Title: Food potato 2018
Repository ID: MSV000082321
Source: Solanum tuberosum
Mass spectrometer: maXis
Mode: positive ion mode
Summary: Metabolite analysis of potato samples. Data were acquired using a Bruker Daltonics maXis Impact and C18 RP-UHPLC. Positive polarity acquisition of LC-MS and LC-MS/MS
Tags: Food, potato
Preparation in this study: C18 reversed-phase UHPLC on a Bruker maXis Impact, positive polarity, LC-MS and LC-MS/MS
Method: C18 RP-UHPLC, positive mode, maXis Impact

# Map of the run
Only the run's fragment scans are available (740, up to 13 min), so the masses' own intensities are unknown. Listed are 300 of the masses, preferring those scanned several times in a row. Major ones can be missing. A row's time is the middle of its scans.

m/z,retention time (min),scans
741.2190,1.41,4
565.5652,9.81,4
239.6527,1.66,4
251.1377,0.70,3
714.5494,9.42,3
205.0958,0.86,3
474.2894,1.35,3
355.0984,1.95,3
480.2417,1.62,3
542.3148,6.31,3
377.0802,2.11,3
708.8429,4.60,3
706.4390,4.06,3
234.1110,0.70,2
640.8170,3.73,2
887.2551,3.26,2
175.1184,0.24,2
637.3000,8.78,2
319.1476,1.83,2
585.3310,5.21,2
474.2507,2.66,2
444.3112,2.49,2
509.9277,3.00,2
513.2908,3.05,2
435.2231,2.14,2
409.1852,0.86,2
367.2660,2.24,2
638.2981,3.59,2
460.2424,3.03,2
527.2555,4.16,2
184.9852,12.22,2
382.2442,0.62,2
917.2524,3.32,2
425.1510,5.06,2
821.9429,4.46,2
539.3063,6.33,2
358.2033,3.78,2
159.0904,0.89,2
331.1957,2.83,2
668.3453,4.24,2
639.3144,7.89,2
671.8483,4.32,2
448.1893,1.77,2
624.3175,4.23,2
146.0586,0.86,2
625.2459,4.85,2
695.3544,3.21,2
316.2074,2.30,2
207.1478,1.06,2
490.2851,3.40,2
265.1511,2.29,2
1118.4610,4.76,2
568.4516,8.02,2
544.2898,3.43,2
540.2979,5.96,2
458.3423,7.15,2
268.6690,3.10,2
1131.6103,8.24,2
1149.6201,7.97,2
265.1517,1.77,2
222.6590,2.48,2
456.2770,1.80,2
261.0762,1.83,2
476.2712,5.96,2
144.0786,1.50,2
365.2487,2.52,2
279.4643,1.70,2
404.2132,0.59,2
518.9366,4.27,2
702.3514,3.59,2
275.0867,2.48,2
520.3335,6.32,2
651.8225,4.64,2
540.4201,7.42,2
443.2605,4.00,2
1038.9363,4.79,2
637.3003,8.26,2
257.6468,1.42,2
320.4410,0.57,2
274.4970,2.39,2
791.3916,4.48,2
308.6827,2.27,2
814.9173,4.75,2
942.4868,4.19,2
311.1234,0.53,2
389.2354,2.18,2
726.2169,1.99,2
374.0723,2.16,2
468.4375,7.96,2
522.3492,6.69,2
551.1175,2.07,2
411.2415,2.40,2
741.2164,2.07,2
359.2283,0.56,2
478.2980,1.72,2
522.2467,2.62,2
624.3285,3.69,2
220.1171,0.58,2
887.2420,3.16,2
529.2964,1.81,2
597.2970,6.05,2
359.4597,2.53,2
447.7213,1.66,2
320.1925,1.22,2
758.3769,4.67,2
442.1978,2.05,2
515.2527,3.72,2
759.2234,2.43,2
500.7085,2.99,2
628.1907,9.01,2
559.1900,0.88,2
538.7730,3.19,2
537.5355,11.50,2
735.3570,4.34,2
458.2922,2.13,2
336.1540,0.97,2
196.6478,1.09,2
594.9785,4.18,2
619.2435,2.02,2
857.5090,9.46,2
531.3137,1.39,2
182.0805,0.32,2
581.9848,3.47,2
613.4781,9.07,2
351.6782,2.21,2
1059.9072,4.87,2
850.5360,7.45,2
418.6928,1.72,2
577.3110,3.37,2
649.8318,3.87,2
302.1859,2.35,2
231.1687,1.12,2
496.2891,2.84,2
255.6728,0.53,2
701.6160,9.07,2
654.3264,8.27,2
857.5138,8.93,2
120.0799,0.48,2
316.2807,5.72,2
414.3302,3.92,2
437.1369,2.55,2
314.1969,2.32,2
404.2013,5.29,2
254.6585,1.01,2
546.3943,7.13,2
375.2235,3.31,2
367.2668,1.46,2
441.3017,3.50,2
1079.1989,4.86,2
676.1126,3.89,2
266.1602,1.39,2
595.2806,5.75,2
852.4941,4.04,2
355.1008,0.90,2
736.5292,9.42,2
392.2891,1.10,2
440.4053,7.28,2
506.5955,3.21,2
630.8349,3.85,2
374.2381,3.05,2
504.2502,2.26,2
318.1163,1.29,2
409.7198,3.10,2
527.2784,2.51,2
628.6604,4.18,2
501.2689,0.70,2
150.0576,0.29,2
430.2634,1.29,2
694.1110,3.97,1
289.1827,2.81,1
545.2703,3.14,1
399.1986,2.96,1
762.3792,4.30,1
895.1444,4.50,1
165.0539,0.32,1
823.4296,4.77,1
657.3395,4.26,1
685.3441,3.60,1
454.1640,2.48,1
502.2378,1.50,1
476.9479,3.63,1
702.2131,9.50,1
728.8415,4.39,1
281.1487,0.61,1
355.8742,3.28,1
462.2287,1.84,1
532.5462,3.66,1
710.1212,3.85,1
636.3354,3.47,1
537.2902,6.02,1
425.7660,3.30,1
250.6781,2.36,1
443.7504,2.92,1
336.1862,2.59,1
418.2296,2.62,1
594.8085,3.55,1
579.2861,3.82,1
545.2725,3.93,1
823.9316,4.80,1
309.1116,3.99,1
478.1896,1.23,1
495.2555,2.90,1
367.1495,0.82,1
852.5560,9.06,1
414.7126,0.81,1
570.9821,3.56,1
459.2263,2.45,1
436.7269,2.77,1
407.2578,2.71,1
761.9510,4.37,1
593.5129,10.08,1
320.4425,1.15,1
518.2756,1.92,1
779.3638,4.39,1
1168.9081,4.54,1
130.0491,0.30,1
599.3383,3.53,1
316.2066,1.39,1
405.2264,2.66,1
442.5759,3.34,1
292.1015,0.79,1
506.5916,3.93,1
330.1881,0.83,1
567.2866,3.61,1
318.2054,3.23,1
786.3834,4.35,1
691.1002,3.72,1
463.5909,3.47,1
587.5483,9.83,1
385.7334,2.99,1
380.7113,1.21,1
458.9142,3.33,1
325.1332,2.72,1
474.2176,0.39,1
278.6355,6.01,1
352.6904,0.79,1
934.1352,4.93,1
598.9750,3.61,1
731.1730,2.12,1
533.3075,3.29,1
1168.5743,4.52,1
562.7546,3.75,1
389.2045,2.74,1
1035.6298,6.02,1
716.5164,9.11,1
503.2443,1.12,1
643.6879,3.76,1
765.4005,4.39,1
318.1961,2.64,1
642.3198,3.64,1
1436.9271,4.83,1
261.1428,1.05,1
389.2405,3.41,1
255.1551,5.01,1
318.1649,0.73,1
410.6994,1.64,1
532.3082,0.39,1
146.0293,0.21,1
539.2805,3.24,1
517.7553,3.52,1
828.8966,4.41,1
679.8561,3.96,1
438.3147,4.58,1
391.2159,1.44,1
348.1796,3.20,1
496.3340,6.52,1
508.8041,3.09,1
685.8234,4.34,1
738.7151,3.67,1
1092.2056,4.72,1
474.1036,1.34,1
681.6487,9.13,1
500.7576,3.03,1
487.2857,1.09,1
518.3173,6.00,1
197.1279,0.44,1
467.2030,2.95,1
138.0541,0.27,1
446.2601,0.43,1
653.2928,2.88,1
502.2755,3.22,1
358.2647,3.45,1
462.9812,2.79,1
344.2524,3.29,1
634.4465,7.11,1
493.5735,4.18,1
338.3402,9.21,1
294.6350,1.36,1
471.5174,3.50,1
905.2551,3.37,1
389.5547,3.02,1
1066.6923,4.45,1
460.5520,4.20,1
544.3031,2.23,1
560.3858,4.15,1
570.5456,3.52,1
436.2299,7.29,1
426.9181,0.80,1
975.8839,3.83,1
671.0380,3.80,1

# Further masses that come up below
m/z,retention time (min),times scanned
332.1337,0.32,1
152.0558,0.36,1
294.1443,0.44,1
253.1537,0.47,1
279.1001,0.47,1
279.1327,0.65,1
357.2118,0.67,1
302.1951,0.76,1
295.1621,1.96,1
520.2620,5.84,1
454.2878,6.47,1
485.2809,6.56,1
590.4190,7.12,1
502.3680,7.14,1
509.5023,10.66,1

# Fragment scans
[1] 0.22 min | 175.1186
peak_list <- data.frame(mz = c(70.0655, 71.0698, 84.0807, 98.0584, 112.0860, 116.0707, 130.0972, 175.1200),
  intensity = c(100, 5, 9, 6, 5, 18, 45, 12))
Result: [M+H]+ of C6H14N4O2, probably Arginine, NC(N)=NCCCC(N)C(=O)O. Likely class: Carboxylic acids and derivatives.
Ranked candidates for C6H14N4O2 [M+H]+: Arginine, NC(N)=NCCCC(N)C(=O)O (85%); other (15%)
Fragment ions: 70.0655 C4H8N+; 84.0807 C5H10N+ loss of CH5N3O2; 98.0584 C5H8NO+ loss of CH7N3O; 112.0860 C5H10N3+ loss of CH5NO2; 116.0707 C5H10NO2+ (*CCCC(N)C(=O)O); 130.0972 C5H12N3O+ loss of CH3NO

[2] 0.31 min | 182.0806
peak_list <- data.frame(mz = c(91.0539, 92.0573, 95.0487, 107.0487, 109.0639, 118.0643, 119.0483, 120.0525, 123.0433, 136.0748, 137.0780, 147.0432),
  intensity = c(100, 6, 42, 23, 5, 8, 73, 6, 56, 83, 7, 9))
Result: [M+H]+ of Tyrosine (C9H11NO3); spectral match. NC(Cc1ccc(O)cc1)C(=O)O. Class: Organic acids and derivatives > Carboxylic acids and derivatives.
Fragment ions: 91.0539 C7H7+ benzyl/tropylium; 95.0487 C6H7O+ (*c1ccc(O)cc1); 107.0487 C7H7O+ hydroxybenzyl; 109.0639 C7H9O+ (*Cc1ccc(O)cc1); 118.0643 C8H8N+ loss of CH2O2 + H2O; 119.0483 C8H7O+ loss of CH5NO2; 123.0433 C7H7O2+ loss of C2H5NO; 147.0432 C9H7O2+ loss of H2O + NH3

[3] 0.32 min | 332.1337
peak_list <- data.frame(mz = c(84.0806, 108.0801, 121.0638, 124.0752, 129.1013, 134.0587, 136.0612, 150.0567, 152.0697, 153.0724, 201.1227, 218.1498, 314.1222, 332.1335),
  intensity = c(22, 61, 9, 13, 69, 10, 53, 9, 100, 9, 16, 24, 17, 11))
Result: [M+H]+ of C14H21NO8; a weak lead is Pyridoxine + O-Hex, Cc1ncc(COC2OC(CO)C(O)C(O)C2O)c(CO)c1O or something close to it.
Ranked candidates for C14H21NO8 [M+H]+: Pyridoxine + O-Hex, Cc1ncc(COC2OC(CO)C(O)C(O)C2O)c(CO)c1O (15%); Cc1ncc(COCC2OC(O)C(O)C(O)C2O)c(CO)c1O (8%); Cc1ncc(COC2(CO)OC(CO)C(O)C2O)c(CO)c1O (4%); other (73%)
Fragment ions: 84.0806 C5H10N+; 108.0801 C7H10N+; 121.0638 C8H9O+; 124.0752 C7H10NO+; 134.0587 C8H8NO+; 152.0697 C8H10NO2+; 314.1222 C14H20NO7+ loss of H2O; 332.1335 C14H22NO8+ precursor

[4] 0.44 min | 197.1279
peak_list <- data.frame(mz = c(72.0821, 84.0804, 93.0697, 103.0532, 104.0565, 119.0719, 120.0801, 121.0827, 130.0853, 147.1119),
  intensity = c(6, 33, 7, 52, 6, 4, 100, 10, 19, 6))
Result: [M+NH4]+ of C10H13NO2; a weak lead is Methyl l-phenylalaninate, COC(=O)C(N)Cc1ccccc1 or something close to it.
Ranked candidates for C10H13NO2 [M+NH4]+: Methyl l-phenylalaninate, COC(=O)C(N)Cc1ccccc1 (43%); N-(2-hydroxy-2-phenylethyl)acetamide, CC(=O)NCC(O)c1ccccc1 (4%); other (53%)
Fragment ions: 84.0804 C5H10N+; 93.0697 C7H9+; 103.0532 C8H7+; 130.0853 C6H12NO2+ loss of C4H5N; 147.1119 C6H15N2O2+ loss of C4H2

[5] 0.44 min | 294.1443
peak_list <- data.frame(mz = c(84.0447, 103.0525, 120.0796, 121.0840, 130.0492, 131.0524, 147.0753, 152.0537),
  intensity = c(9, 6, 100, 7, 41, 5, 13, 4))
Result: Level 3: C14H19N3O4 | [M+H]+ | Phe-Gln or isomer | c1ccc(CC(N)C(=O)NC(CCC(N)=O)C(=O)O)cc1. Compound class: Organic acids and derivatives > Carboxylic acids and derivatives.
Fragment ions: 84.0447 C4H6NO+; 130.0492 C5H8NO3+; 147.0753 C5H11N2O3+

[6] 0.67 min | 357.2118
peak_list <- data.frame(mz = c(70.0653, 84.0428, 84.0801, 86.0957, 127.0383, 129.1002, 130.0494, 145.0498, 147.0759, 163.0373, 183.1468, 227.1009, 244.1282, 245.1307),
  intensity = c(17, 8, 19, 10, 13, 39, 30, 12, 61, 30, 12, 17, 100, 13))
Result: [M+H]+ of C16H28N4O5; a weak lead is Ile-Pro-Gln, CCC(C)C(N)C(=O)N1CCCC1C(=O)NC(CCC(N)=O)C(=O)O or something close to it.
Ranked candidates for C16H28N4O5 [M+H]+: Ile-Pro-Gln, CCC(C)C(N)C(=O)N1CCCC1C(=O)NC(CCC(N)=O)C(=O)O (38%); Leu-Pro-Gln, CC(C)CC(N)C(=O)N1CCCC1C(=O)NC(CCC(N)=O)C(=O)O (20%); other (42%)
Fragment ions: 70.0653 C4H8N+; 84.0428 C4H6NO+; 84.0801 C5H10N+; 86.0957 C5H12N+; 127.0383 C6H7O3+; 130.0494 C5H8NO3+; 147.0759 C5H11N2O3+; 163.0373 C9H7O3+; 183.1468 C10H19N2O+; 227.1009 C10H15N2O4+; 244.1282 C10H18N3O4+

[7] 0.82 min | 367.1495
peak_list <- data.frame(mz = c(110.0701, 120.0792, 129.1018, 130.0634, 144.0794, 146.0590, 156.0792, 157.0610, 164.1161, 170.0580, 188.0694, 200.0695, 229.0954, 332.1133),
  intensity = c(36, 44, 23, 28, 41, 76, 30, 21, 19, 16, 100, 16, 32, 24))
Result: [M+H]+ of C17H22N2O7; a weak lead is 1-beta-D-Glucopyranosyl-L-tryptophan, NC(Cc1cn(C2OC(CO)C(O)C(O)C2O)c2ccccc12)C(=O)O or something close to it.
Ranked candidates for C17H22N2O7 [M+H]+: 1-beta-D-Glucopyranosyl-L-tryptophan, NC(Cc1cn(C2OC(CO)C(O)C(O)C2O)c2ccccc12)C(=O)O (14%); other (86%)
Fragment ions: 130.0634 C9H8N+; 144.0794 C10H10N+; 146.0590 C9H8NO+; 156.0792 C11H10N+; 170.0580 C11H8NO+; 188.0694 C11H10NO2+; 200.0695 C12H10NO2+; 229.0954 C13H13N2O2+

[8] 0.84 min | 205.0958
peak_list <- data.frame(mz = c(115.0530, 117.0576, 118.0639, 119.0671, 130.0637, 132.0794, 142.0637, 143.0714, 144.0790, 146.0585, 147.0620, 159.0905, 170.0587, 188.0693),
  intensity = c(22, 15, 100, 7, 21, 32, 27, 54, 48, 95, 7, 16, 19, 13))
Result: [M+H]+, C11H12N2O2, NC(Cc1c[nH]c2ccccc12)C(=O)O, Tryptophan [level 2]. Belongs to Indoles and derivatives.
Fragment ions: 115.0530 C9H7+ loss of C2H6N2O2; 118.0639 C8H8N+ (*c1c[nH]c2ccccc12); 130.0637 C9H8N+ indolylmethyl (quinolinium); 132.0794 C9H10N+ (*Cc1c[nH]c2ccccc12); 142.0637 C10H8N+ loss of CH5NO2; 144.0790 C10H10N+ loss of CH3NO2; 146.0585 C9H8NO+ loss of C2H5NO; 159.0905 C10H11N2+ tryptophan immonium; 170.0587 C11H8NO+ loss of H2O + NH3; 188.0693 C11H10NO2+ loss of NH3

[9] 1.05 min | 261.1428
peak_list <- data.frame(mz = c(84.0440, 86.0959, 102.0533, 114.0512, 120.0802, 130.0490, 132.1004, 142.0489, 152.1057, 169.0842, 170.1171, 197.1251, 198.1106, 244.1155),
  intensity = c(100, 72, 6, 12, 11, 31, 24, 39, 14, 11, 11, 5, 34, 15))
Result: Level 2: gamma-Glutamylleucine | C11H20N2O5 | [M+H]+ | CC(C)CC(N=C(O)CCC(N)C(=O)O)C(=O)O Regioisomers cannot be ruled out by MS2.
Fragment ions: 84.0440 C4H6NO+; 86.0959 C5H12N+; 130.0490 C5H8NO3+; 132.1004 C6H14NO2+; 142.0489 C6H8NO3+; 152.1057 C9H14NO+; 170.1171 C9H16NO2+ loss of C2H5NO3; 198.1106 C10H16NO3+ loss of CH5NO2; 244.1155 C11H18NO5+ loss of NH3

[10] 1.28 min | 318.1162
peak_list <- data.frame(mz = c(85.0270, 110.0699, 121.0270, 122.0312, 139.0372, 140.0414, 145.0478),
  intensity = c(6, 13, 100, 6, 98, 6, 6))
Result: [M+NH4]+ of C13H16O8; a weak lead is Benzoic acid + 1O, O-Hex, O=C(O)c1ccc(OC2OC(CO)C(O)C(O)C2O)cc1 or something close to it. Likely class: Organooxygen compounds.
Ranked candidates for C13H16O8 [M+NH4]+: Benzoic acid + 1O, O-Hex, O=C(O)c1ccc(OC2OC(CO)C(O)C(O)C2O)cc1 (14%); glucosyl salicylate, O=C(OC1OC(CO)C(O)C(O)C1O)c1ccccc1O (4%); 1-(4-Hydroxybenzoyl)glucose, O=C(OC1OC(CO)C(O)C(O)C1O)c1ccc(O)cc1 (4%); other (78%)
Fragment ions: 85.0270 C4H5O2+; 121.0270 C7H5O2+; 139.0372 C7H7O3+; 145.0478 C6H9O4+

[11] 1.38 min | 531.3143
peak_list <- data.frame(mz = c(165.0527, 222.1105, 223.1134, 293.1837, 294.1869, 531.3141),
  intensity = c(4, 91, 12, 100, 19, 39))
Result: [M+H]+ of C28H42N4O6, probably Kukoamine A, O=C(CCc1ccc(O)c(O)c1)NCCCNCCCCNCCCNC(=O)CCc1ccc(O)c(O)c1. Likely class: Phenols.
Ranked candidates for C28H42N4O6 [M+H]+: Kukoamine A, O=C(CCc1ccc(O)c(O)c1)NCCCNCCCCNCCCNC(=O)CCc1ccc(O)c(O)c1 (80%); Kukoamine B, NCCCN(CCCCNCCCNC(=O)CCc1ccc(O)c(O)c1)C(=O)CCc1ccc(O)c(O)c1 (14%); other (6%)
Fragment ions: 165.0527 C9H9O3+ (*C(=O)CCc1ccc(O)c(O)c1); 222.1105 C12H16NO3+ (*CCCNC(=O)CCc1ccc(O)c(O)c1); 293.1837 C16H25N2O3+ (*CCCCNCCCNC(=O)CCc1ccc(O)c(O)c1); 531.3141 C28H43N4O6+ precursor

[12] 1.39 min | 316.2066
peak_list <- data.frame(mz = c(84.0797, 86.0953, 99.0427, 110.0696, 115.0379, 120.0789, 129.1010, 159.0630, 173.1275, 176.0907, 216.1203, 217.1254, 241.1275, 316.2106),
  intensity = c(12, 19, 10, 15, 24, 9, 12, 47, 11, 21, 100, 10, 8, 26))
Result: [M+H]+ of C16H29NO5; best candidate, uncertain: COC(=O)CCC(=O)OCCN1C(C)(C)CC(O)CC1(C)C.
Ranked candidates for C16H29NO5 [M+H]+: COC(=O)CCC(=O)OCCN1C(C)(C)CC(O)CC1(C)C (60%); C=C(CC(=O)OC)OOCCN1C(C)(C)CC(O)CC1(C)C (14%); other (26%)
Fragment ions: 84.0797 C5H10N+; 86.0953 C5H12N+; 99.0427 C5H7O2+; 115.0379 C5H7O3+; 159.0630 C7H11O4+; 176.0907 C7H14NO4+; 216.1203 C10H18NO4+; 316.2106 C16H30NO5+ precursor

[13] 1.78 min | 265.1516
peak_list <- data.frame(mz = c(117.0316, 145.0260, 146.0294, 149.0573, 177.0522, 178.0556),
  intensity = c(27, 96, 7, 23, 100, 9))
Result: C14H20N2O3, seen as [M+H]+; assigned to Feruloylputrescine, COc1cc(C=CC(=O)NCCCCN)ccc1O. Likely class: Cinnamic acids and derivatives.
Ranked candidates for C14H20N2O3 [M+H]+: Feruloylputrescine, COc1cc(C=CC(=O)NCCCCN)ccc1O (96%); other (4%)
Fragment ions: 117.0316 C8H5O+; 145.0260 C9H5O2+; 149.0573 C9H9O2+ (*C=Cc1ccc(O)c(OC)c1); 177.0522 C10H9O3+ feruloyl acylium

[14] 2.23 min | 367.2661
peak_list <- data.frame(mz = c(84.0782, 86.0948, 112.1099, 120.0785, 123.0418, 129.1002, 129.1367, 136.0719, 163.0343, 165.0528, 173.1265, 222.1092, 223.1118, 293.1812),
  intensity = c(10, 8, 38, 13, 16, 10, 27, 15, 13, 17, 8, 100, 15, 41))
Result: [M+H]+ of C19H34N4O3; a weak lead is NCCCNCCCCNCCCNC(=O)CCc1ccc(O)c(O)c1 or something close to it. Likely class: Phenols.
Ranked candidates for C19H34N4O3 [M+H]+: NCCCNCCCCNCCCNC(=O)CCc1ccc(O)c(O)c1 (48%); NCCCNCCCCN(CCCN)C(=O)CCc1ccc(O)c(O)c1 (5%); other (47%)
Fragment ions: 86.0948 C5H12N+; 112.1099 C7H14N+; 129.1367 C7H17N2+; 165.0528 C9H9O3+; 173.1265 C8H17N2O2+; 293.1812 C16H25N2O3+ loss of C3H10N2

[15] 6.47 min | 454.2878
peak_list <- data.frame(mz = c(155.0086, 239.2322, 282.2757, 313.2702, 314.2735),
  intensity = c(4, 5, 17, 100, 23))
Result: lysophosphatidylethanolamine; LPE 16:0; C21H44NO7P; [M+H]+.
Fragment ions: 155.0086 C3H8O5P+; 282.2757 C18H36NO+; 313.2702 C19H37O3+

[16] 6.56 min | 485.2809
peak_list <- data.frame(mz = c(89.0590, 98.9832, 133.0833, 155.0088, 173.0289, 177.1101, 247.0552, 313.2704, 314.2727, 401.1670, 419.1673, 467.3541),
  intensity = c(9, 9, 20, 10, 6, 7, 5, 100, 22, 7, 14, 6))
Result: Likely the lipid LPG 16:0 (C22H45O9P, [M+H]+).
Fragment ions: 89.0590 C4H9O2+; 98.9832 H4O4P+; 155.0088 C3H8O5P+; 177.1101 C8H17O4+; 247.0552 C6H16O8P+; 313.2704 C19H37O3+

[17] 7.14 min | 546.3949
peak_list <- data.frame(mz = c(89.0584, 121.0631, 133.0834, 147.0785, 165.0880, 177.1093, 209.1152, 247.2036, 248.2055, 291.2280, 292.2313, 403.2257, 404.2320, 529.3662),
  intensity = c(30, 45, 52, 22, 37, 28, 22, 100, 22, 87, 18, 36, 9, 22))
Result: [M+NH4]+ of C29H52O8; a weak lead is CCCCCCCCCc1ccc(OCCOCCOCCOCCOCCOCCOCCO)cc1 or something close to it.
Ranked candidates for C29H52O8 [M+NH4]+: CCCCCCCCCc1ccc(OCCOCCOCCOCCOCCOCCOCCO)cc1 (21%); CCCCCCC(C)(C)c1ccc(OCCOCCOCCOCCOCCOCCOCCO)cc1 (17%); other (62%)
Fragment ions: 121.0631 C8H9O+; 147.0785 C10H11O+; 209.1152 C12H17O3+; 247.2036 C17H27O+; 291.2280 C19H31O2+; 403.2257 C20H35O8+; 529.3662 C29H53O8+ loss of NH3

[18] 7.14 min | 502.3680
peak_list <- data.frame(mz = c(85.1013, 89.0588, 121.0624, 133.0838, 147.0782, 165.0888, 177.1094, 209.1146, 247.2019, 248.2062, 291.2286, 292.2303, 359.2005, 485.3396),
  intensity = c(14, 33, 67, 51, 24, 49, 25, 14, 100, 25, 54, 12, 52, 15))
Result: [M+NH4]+ of C27H48O7; a weak lead is CCCCCCCCCc1ccc(OCCOCCOCCOCCOCCOCCO)cc1 or something close to it. Likely class: Benzene and substituted derivatives.
Ranked candidates for C27H48O7 [M+NH4]+: CCCCCCCCCc1ccc(OCCOCCOCCOCCOCCOCCO)cc1 (37%); CCCCCCC(C)(C)c1ccc(OCCOCCOCCOCCOCCOCCO)cc1 (29%); CCC(C)CCC(CC)c1ccc(OCCOCCOCCOCCOCCOCCO)cc1 (4%); other (30%)
Fragment ions: 85.1013 C6H13+; 121.0624 C8H9O+; 147.0782 C10H11O+; 165.0888 C10H13O2+; 209.1146 C12H17O3+; 247.2019 C17H27O+; 359.2005 C18H31O7+; 485.3396 C27H49O7+ loss of NH3

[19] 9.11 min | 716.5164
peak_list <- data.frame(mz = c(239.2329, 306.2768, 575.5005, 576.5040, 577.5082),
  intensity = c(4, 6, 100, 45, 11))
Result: phosphatidylethanolamine; PE 34:2; C39H74NO8P; [M+H]+.
Fragment ions: 239.2329 C16H31O+; 306.2768 C20H36NO+; 575.5005 C37H67O4+

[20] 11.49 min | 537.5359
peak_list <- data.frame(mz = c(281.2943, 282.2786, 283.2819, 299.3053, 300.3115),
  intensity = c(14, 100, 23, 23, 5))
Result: [M+H]+ of C34H68N2O2; a weak lead is N-[2-(hexadecanoylamino)ethyl]hexadecanamide, CCCCCCCCCCCCCCCC(=O)NCCNC(=O)CCCCCCCCCCCCCCC or something close to it.
Fragment ions: 281.2943 C18H37N2+; 282.2786 C18H36NO+; 299.3053 C18H39N2O+

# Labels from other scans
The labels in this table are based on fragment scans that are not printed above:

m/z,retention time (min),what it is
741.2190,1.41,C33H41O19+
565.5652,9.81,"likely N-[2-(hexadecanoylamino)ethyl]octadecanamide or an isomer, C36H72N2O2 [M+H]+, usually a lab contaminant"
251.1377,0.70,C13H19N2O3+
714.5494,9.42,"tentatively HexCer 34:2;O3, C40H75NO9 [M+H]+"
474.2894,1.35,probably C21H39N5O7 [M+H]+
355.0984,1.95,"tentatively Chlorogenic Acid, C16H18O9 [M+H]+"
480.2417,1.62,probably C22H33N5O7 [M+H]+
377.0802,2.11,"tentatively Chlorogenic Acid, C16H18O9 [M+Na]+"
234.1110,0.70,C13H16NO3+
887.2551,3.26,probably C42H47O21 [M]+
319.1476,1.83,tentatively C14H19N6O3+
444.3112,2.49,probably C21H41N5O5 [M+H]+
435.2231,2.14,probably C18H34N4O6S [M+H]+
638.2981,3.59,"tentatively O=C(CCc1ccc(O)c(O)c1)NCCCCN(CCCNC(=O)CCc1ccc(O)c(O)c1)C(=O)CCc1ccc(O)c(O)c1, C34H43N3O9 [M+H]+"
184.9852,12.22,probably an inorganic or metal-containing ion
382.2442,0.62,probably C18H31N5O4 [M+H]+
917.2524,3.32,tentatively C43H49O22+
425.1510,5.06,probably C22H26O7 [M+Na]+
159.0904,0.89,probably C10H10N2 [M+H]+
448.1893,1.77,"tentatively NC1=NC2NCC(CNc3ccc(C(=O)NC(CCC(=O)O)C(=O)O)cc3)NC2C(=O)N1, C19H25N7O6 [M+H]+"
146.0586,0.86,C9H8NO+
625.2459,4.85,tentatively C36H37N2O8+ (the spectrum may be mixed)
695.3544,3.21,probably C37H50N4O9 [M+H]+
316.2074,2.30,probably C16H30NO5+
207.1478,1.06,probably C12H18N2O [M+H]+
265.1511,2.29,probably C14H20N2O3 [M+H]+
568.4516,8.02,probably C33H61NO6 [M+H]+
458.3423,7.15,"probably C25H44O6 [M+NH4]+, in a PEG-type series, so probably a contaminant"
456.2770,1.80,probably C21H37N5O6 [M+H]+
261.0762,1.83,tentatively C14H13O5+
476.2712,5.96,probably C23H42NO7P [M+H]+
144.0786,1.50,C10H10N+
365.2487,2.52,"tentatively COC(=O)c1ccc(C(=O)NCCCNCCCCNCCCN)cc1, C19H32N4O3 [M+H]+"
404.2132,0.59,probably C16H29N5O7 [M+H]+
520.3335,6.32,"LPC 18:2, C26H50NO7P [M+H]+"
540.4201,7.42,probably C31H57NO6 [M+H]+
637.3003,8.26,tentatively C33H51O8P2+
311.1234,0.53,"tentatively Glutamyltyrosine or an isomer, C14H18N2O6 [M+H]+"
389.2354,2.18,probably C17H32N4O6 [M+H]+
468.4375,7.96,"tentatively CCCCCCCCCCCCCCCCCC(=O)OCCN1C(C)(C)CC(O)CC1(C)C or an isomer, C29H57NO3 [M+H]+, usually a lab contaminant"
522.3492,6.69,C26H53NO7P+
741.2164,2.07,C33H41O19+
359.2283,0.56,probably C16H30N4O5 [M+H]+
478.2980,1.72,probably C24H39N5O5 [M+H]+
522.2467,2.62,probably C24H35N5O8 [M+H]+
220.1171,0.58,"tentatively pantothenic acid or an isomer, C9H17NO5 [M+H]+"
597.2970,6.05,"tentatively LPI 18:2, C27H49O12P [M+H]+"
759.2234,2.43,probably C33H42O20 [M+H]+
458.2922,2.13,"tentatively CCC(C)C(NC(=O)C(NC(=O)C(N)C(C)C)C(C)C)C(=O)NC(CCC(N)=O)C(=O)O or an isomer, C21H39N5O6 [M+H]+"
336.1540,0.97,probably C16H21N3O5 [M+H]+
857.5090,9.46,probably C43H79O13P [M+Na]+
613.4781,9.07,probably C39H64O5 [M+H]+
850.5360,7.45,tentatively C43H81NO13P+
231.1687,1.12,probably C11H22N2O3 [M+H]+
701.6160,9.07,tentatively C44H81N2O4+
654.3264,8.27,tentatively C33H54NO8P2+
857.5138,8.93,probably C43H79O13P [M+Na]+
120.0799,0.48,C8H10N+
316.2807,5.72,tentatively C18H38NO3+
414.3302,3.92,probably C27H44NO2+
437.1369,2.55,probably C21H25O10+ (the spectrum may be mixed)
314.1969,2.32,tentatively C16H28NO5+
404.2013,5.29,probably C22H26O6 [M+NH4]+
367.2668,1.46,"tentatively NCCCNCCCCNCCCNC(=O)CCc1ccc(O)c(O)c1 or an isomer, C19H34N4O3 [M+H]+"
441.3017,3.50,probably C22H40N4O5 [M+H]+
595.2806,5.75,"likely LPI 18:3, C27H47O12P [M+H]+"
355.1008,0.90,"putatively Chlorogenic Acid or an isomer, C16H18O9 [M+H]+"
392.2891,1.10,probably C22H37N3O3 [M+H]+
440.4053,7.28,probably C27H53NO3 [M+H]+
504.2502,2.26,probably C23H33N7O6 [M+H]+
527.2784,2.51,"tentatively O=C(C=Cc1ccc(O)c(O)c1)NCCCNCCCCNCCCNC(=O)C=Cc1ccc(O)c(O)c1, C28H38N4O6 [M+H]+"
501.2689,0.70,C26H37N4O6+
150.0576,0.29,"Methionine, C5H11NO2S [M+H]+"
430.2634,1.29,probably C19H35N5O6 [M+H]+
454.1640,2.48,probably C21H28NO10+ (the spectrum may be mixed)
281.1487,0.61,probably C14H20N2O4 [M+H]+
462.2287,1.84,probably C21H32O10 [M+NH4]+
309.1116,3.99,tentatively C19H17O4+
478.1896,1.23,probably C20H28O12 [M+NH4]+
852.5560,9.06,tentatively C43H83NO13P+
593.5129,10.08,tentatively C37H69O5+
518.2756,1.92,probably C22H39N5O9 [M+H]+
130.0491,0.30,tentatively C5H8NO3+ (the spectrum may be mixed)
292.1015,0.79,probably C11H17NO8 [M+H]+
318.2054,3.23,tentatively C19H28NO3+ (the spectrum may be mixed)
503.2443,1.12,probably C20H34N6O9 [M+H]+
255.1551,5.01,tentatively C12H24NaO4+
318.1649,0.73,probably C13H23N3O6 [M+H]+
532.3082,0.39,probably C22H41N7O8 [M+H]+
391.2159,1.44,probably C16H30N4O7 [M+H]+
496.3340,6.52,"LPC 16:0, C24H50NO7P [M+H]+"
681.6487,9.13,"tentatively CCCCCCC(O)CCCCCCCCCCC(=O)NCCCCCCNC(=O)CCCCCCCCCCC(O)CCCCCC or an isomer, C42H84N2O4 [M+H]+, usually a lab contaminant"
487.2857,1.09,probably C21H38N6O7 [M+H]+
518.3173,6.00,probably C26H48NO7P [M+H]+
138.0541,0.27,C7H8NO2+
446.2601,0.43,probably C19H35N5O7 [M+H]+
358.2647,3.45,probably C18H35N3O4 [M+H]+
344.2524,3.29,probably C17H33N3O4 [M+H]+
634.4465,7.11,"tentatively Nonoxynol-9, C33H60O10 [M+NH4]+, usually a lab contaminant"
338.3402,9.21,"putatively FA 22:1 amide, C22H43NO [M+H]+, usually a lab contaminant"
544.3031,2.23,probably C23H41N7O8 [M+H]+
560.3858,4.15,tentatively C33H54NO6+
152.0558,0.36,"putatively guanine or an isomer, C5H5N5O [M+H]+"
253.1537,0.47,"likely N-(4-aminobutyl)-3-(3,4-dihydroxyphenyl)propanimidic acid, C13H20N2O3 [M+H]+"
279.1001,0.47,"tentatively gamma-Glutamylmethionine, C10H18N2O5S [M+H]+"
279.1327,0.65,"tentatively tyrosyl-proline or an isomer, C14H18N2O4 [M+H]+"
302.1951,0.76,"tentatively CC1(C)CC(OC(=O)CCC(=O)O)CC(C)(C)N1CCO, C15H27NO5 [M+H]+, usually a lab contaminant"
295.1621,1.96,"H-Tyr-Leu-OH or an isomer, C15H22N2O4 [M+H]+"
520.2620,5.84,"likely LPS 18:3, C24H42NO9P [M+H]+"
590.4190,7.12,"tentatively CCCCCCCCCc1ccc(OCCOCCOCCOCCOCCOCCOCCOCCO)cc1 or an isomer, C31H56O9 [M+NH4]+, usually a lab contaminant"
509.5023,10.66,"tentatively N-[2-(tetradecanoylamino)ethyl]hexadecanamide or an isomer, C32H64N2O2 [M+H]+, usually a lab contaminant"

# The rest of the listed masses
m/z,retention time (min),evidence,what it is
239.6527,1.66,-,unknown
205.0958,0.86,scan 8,"putatively Tryptophan, C11H12N2O2 [M+H]+"
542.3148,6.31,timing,probably [M+Na]+ of the molecule that gives 520.3335 (LPC 18:2)
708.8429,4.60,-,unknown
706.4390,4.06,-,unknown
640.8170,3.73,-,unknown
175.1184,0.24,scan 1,"likely Arginine, C6H14N4O2 [M+H]+"
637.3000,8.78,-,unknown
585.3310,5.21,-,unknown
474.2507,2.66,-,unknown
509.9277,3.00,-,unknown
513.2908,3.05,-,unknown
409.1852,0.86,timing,probably [2M+H]+ of the molecule that gives 205.0958 (putatively Tryptophan)
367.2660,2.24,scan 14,"tentatively NCCCNCCCCNCCCNC(=O)CCc1ccc(O)c(O)c1 or an isomer, C19H34N4O3 [M+H]+"
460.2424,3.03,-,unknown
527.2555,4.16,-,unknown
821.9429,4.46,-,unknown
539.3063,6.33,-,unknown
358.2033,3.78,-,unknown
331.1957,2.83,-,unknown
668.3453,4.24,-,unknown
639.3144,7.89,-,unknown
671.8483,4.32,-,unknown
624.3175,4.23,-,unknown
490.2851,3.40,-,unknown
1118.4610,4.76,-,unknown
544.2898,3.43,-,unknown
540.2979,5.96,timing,probably [M+Na]+ of the molecule that gives 518.3173 (C26H48NO7P)
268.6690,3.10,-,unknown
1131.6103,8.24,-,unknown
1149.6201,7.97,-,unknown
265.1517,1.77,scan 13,"Feruloylputrescine, C14H20N2O3 [M+H]+"
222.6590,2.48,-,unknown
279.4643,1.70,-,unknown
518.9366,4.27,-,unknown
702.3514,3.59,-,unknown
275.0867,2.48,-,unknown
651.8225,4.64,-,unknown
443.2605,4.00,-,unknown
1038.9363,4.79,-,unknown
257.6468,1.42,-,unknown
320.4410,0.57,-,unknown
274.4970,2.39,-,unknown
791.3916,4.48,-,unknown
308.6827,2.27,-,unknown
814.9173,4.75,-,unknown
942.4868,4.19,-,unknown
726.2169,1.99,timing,probably [2M+NH4]+ of the molecule that gives 355.0984 (tentatively Chlorogenic Acid)
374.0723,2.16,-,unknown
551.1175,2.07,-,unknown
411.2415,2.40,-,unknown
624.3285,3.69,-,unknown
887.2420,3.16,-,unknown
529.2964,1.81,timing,probably [2M+H]+ of the molecule that gives 265.1517 (Feruloylputrescine)
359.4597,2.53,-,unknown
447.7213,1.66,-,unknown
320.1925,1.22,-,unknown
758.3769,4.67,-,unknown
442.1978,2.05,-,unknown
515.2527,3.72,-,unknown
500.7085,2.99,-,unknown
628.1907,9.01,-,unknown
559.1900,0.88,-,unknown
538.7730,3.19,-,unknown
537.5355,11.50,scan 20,"tentatively N-[2-(hexadecanoylamino)ethyl]hexadecanamide or an isomer, C34H68N2O2 [M+H]+, usually a lab contaminant"
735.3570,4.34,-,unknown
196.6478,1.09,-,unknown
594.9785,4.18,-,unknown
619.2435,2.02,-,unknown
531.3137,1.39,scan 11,"likely Kukoamine A, C28H42N4O6 [M+H]+"
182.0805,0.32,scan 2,"putatively Tyrosine, C9H11NO3 [M+H]+"
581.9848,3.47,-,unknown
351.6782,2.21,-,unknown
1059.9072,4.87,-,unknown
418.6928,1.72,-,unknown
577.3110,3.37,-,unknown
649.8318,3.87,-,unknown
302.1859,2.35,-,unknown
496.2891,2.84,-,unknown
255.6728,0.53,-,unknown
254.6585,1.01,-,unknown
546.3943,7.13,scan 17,"tentatively CCCCCCCCCc1ccc(OCCOCCOCCOCCOCCOCCOCCO)cc1 or an isomer, C29H52O8 [M+NH4]+, usually a lab contaminant"
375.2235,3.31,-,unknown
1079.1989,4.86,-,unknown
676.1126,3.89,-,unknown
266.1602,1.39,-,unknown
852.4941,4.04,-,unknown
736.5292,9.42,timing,probably [M+Na]+ of the molecule that gives 714.5494 (tentatively HexCer 34:2;O3)
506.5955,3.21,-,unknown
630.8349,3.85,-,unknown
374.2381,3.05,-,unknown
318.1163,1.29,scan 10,"tentatively Benzoic acid + 1O, O-Hex or an isomer, C13H16O8 [M+NH4]+"
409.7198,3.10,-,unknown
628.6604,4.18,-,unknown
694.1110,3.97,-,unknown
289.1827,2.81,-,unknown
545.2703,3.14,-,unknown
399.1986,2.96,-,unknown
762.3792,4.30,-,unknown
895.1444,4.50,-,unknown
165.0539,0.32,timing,probably [M+H-NH3]+ of the molecule that gives 182.0805 (putatively Tyrosine)
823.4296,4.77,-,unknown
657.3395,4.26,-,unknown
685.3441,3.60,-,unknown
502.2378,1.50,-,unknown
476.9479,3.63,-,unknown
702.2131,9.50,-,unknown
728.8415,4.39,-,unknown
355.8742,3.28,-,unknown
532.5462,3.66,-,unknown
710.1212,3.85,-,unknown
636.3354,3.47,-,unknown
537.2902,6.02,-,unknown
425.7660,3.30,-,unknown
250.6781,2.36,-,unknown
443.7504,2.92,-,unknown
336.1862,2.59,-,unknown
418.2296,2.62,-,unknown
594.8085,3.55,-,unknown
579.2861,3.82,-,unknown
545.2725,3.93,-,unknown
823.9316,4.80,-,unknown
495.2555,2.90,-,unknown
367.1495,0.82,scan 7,"tentatively 1-beta-D-Glucopyranosyl-L-tryptophan or an isomer, C17H22N2O7 [M+H]+"
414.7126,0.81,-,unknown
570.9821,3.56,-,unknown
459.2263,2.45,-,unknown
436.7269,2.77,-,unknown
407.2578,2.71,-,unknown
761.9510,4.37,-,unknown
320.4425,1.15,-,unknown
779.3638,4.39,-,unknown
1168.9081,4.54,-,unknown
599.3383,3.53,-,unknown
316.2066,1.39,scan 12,"tentatively COC(=O)CCC(=O)OCCN1C(C)(C)CC(O)CC1(C)C, C16H29NO5 [M+H]+, usually a lab contaminant"
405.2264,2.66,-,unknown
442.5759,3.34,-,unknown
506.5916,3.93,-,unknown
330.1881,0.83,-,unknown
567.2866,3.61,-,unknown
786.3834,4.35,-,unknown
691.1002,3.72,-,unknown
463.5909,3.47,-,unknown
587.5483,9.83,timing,"probably [M+Na]+ of the molecule that gives 565.5652 (likely N-[2-(hexadecanoylamino)ethyl]octadecanamide or an isomer), usually a lab contaminant"
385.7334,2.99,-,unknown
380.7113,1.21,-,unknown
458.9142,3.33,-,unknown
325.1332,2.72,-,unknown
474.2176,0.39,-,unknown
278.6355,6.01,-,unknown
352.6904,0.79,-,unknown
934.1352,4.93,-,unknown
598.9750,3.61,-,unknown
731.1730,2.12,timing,probably [2M+Na]+ of the molecule that gives 377.0802 (tentatively Chlorogenic Acid)
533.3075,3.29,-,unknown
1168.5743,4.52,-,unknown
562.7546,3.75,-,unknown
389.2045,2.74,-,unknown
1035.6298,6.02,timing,probably [2M+H]+ of the molecule that gives 518.3173 (C26H48NO7P)
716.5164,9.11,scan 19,"PE 34:2, C39H74NO8P [M+H]+"
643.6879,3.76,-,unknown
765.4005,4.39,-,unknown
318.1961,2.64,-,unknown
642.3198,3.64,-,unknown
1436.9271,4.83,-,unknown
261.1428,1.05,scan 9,"putatively gamma-Glutamylleucine or an isomer, C11H20N2O5 [M+H]+"
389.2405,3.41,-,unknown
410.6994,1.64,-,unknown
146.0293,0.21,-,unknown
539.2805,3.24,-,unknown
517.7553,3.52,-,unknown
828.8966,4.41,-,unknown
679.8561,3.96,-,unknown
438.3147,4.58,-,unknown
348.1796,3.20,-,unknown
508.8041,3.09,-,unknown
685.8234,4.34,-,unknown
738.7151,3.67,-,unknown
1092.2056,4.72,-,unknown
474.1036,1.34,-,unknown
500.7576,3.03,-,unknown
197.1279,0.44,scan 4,"tentatively Methyl l-phenylalaninate or an isomer, C10H13NO2 [M+NH4]+"
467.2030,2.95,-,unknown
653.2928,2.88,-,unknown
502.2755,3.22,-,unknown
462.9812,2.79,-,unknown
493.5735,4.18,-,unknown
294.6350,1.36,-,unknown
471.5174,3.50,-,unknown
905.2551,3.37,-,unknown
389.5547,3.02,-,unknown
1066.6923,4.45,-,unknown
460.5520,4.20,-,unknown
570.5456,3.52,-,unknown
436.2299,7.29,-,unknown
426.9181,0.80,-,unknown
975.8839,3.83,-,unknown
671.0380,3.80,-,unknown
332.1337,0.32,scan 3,"tentatively Pyridoxine + O-Hex or an isomer, C14H21NO8 [M+H]+"
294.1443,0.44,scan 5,"tentatively Phe-Gln or an isomer, C14H19N3O4 [M+H]+"
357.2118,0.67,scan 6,"tentatively Ile-Pro-Gln or an isomer, C16H28N4O5 [M+H]+"
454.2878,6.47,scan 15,"LPE 16:0, C21H44NO7P [M+H]+"
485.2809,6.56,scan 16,"likely LPG 16:0, C22H45O9P [M+H]+"
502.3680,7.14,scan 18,"tentatively CCCCCCCCCc1ccc(OCCOCCOCCOCCOCCOCCO)cc1 or an isomer, C27H48O7 [M+NH4]+, usually a lab contaminant"

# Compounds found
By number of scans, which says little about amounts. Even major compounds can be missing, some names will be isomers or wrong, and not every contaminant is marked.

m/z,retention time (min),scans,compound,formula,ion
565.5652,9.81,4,"likely N-[2-(hexadecanoylamino)ethyl]octadecanamide or an isomer, usually a lab contaminant",C36H72N2O2,[M+H]+
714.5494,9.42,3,tentatively HexCer 34:2;O3,C40H75NO9,[M+H]+
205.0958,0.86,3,putatively Tryptophan,C11H12N2O2,[M+H]+
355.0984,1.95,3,tentatively Chlorogenic Acid,C16H18O9,[M+H]+
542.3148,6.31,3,LPC 18:2,C26H50NO7P,probably [M+Na]+
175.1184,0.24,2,likely Arginine,C6H14N4O2,[M+H]+
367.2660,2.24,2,tentatively NCCCNCCCCNCCCNC(=O)CCc1ccc(O)c(O)c1 or an isomer,C19H34N4O3,[M+H]+
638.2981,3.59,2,tentatively O=C(CCc1ccc(O)c(O)c1)NCCCCN(CCCNC(=O)CCc1ccc(O)c(O)c1)C(=O)CCc1ccc(O)c(O)c1,C34H43N3O9,[M+H]+
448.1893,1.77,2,tentatively NC1=NC2NCC(CNc3ccc(C(=O)NC(CCC(=O)O)C(=O)O)cc3)NC2C(=O)N1,C19H25N7O6,[M+H]+
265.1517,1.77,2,Feruloylputrescine,C14H20N2O3,[M+H]+
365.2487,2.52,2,tentatively COC(=O)c1ccc(C(=O)NCCCNCCCCNCCCN)cc1,C19H32N4O3,[M+H]+
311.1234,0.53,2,tentatively Glutamyltyrosine or an isomer,C14H18N2O6,[M+H]+
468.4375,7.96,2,"tentatively CCCCCCCCCCCCCCCCCC(=O)OCCN1C(C)(C)CC(O)CC1(C)C or an isomer, usually a lab contaminant",C29H57NO3,[M+H]+
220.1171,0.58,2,tentatively pantothenic acid or an isomer,C9H17NO5,[M+H]+
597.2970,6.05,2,tentatively LPI 18:2,C27H49O12P,[M+H]+
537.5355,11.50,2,"tentatively N-[2-(hexadecanoylamino)ethyl]hexadecanamide or an isomer, usually a lab contaminant",C34H68N2O2,[M+H]+
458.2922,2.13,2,tentatively CCC(C)C(NC(=O)C(NC(=O)C(N)C(C)C)C(C)C)C(=O)NC(CCC(N)=O)C(=O)O or an isomer,C21H39N5O6,[M+H]+
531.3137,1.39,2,likely Kukoamine A,C28H42N4O6,[M+H]+
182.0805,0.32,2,putatively Tyrosine,C9H11NO3,[M+H]+
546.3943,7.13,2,"tentatively CCCCCCCCCc1ccc(OCCOCCOCCOCCOCCOCCOCCO)cc1 or an isomer, usually a lab contaminant",C29H52O8,[M+NH4]+
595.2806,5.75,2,likely LPI 18:3,C27H47O12P,[M+H]+
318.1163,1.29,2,"tentatively Benzoic acid + 1O, O-Hex or an isomer",C13H16O8,[M+NH4]+
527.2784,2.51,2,tentatively O=C(C=Cc1ccc(O)c(O)c1)NCCCNCCCCNCCCNC(=O)C=Cc1ccc(O)c(O)c1,C28H38N4O6,[M+H]+
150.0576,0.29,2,Methionine,C5H11NO2S,[M+H]+
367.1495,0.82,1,tentatively 1-beta-D-Glucopyranosyl-L-tryptophan or an isomer,C17H22N2O7,[M+H]+
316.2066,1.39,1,"tentatively COC(=O)CCC(=O)OCCN1C(C)(C)CC(O)CC1(C)C, usually a lab contaminant",C16H29NO5,[M+H]+
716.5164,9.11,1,PE 34:2,C39H74NO8P,[M+H]+
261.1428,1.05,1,putatively gamma-Glutamylleucine or an isomer,C11H20N2O5,[M+H]+
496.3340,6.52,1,LPC 16:0,C24H50NO7P,[M+H]+
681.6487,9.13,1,"tentatively CCCCCCC(O)CCCCCCCCCCC(=O)NCCCCCCNC(=O)CCCCCCCCCCC(O)CCCCCC or an isomer, usually a lab contaminant",C42H84N2O4,[M+H]+
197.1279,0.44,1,tentatively Methyl l-phenylalaninate or an isomer,C10H13NO2,[M+NH4]+
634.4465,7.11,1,"tentatively Nonoxynol-9, usually a lab contaminant",C33H60O10,[M+NH4]+
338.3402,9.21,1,"putatively FA 22:1 amide, usually a lab contaminant",C22H43NO,[M+H]+
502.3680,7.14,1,"tentatively CCCCCCCCCc1ccc(OCCOCCOCCOCCOCCOCCO)cc1 or an isomer, usually a lab contaminant",C27H48O7,[M+NH4]+
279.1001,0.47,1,tentatively gamma-Glutamylmethionine,C10H18N2O5S,[M+H]+
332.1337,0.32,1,tentatively Pyridoxine + O-Hex or an isomer,C14H21NO8,[M+H]+
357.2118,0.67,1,tentatively Ile-Pro-Gln or an isomer,C16H28N4O5,[M+H]+
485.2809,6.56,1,likely LPG 16:0,C22H45O9P,[M+H]+
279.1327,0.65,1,tentatively tyrosyl-proline or an isomer,C14H18N2O4,[M+H]+
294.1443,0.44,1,tentatively Phe-Gln or an isomer,C14H19N3O4,[M+H]+
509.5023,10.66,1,"tentatively N-[2-(tetradecanoylamino)ethyl]hexadecanamide or an isomer, usually a lab contaminant",C32H64N2O2,[M+H]+
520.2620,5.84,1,likely LPS 18:3,C24H42NO9P,[M+H]+
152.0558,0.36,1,putatively guanine or an isomer,C5H5N5O,[M+H]+
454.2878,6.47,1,LPE 16:0,C21H44NO7P,[M+H]+
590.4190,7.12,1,"tentatively CCCCCCCCCc1ccc(OCCOCCOCCOCCOCCOCCOCCOCCO)cc1 or an isomer, usually a lab contaminant",C31H56O9,[M+NH4]+
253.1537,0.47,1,"likely N-(4-aminobutyl)-3-(3,4-dihydroxyphenyl)propanimidic acid",C13H20N2O3,[M+H]+
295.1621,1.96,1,H-Tyr-Leu-OH or an isomer,C15H22N2O4,[M+H]+
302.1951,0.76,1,"tentatively CC1(C)CC(OC(=O)CCC(=O)O)CC(C)(C)N1CCO, usually a lab contaminant",C15H27NO5,[M+H]+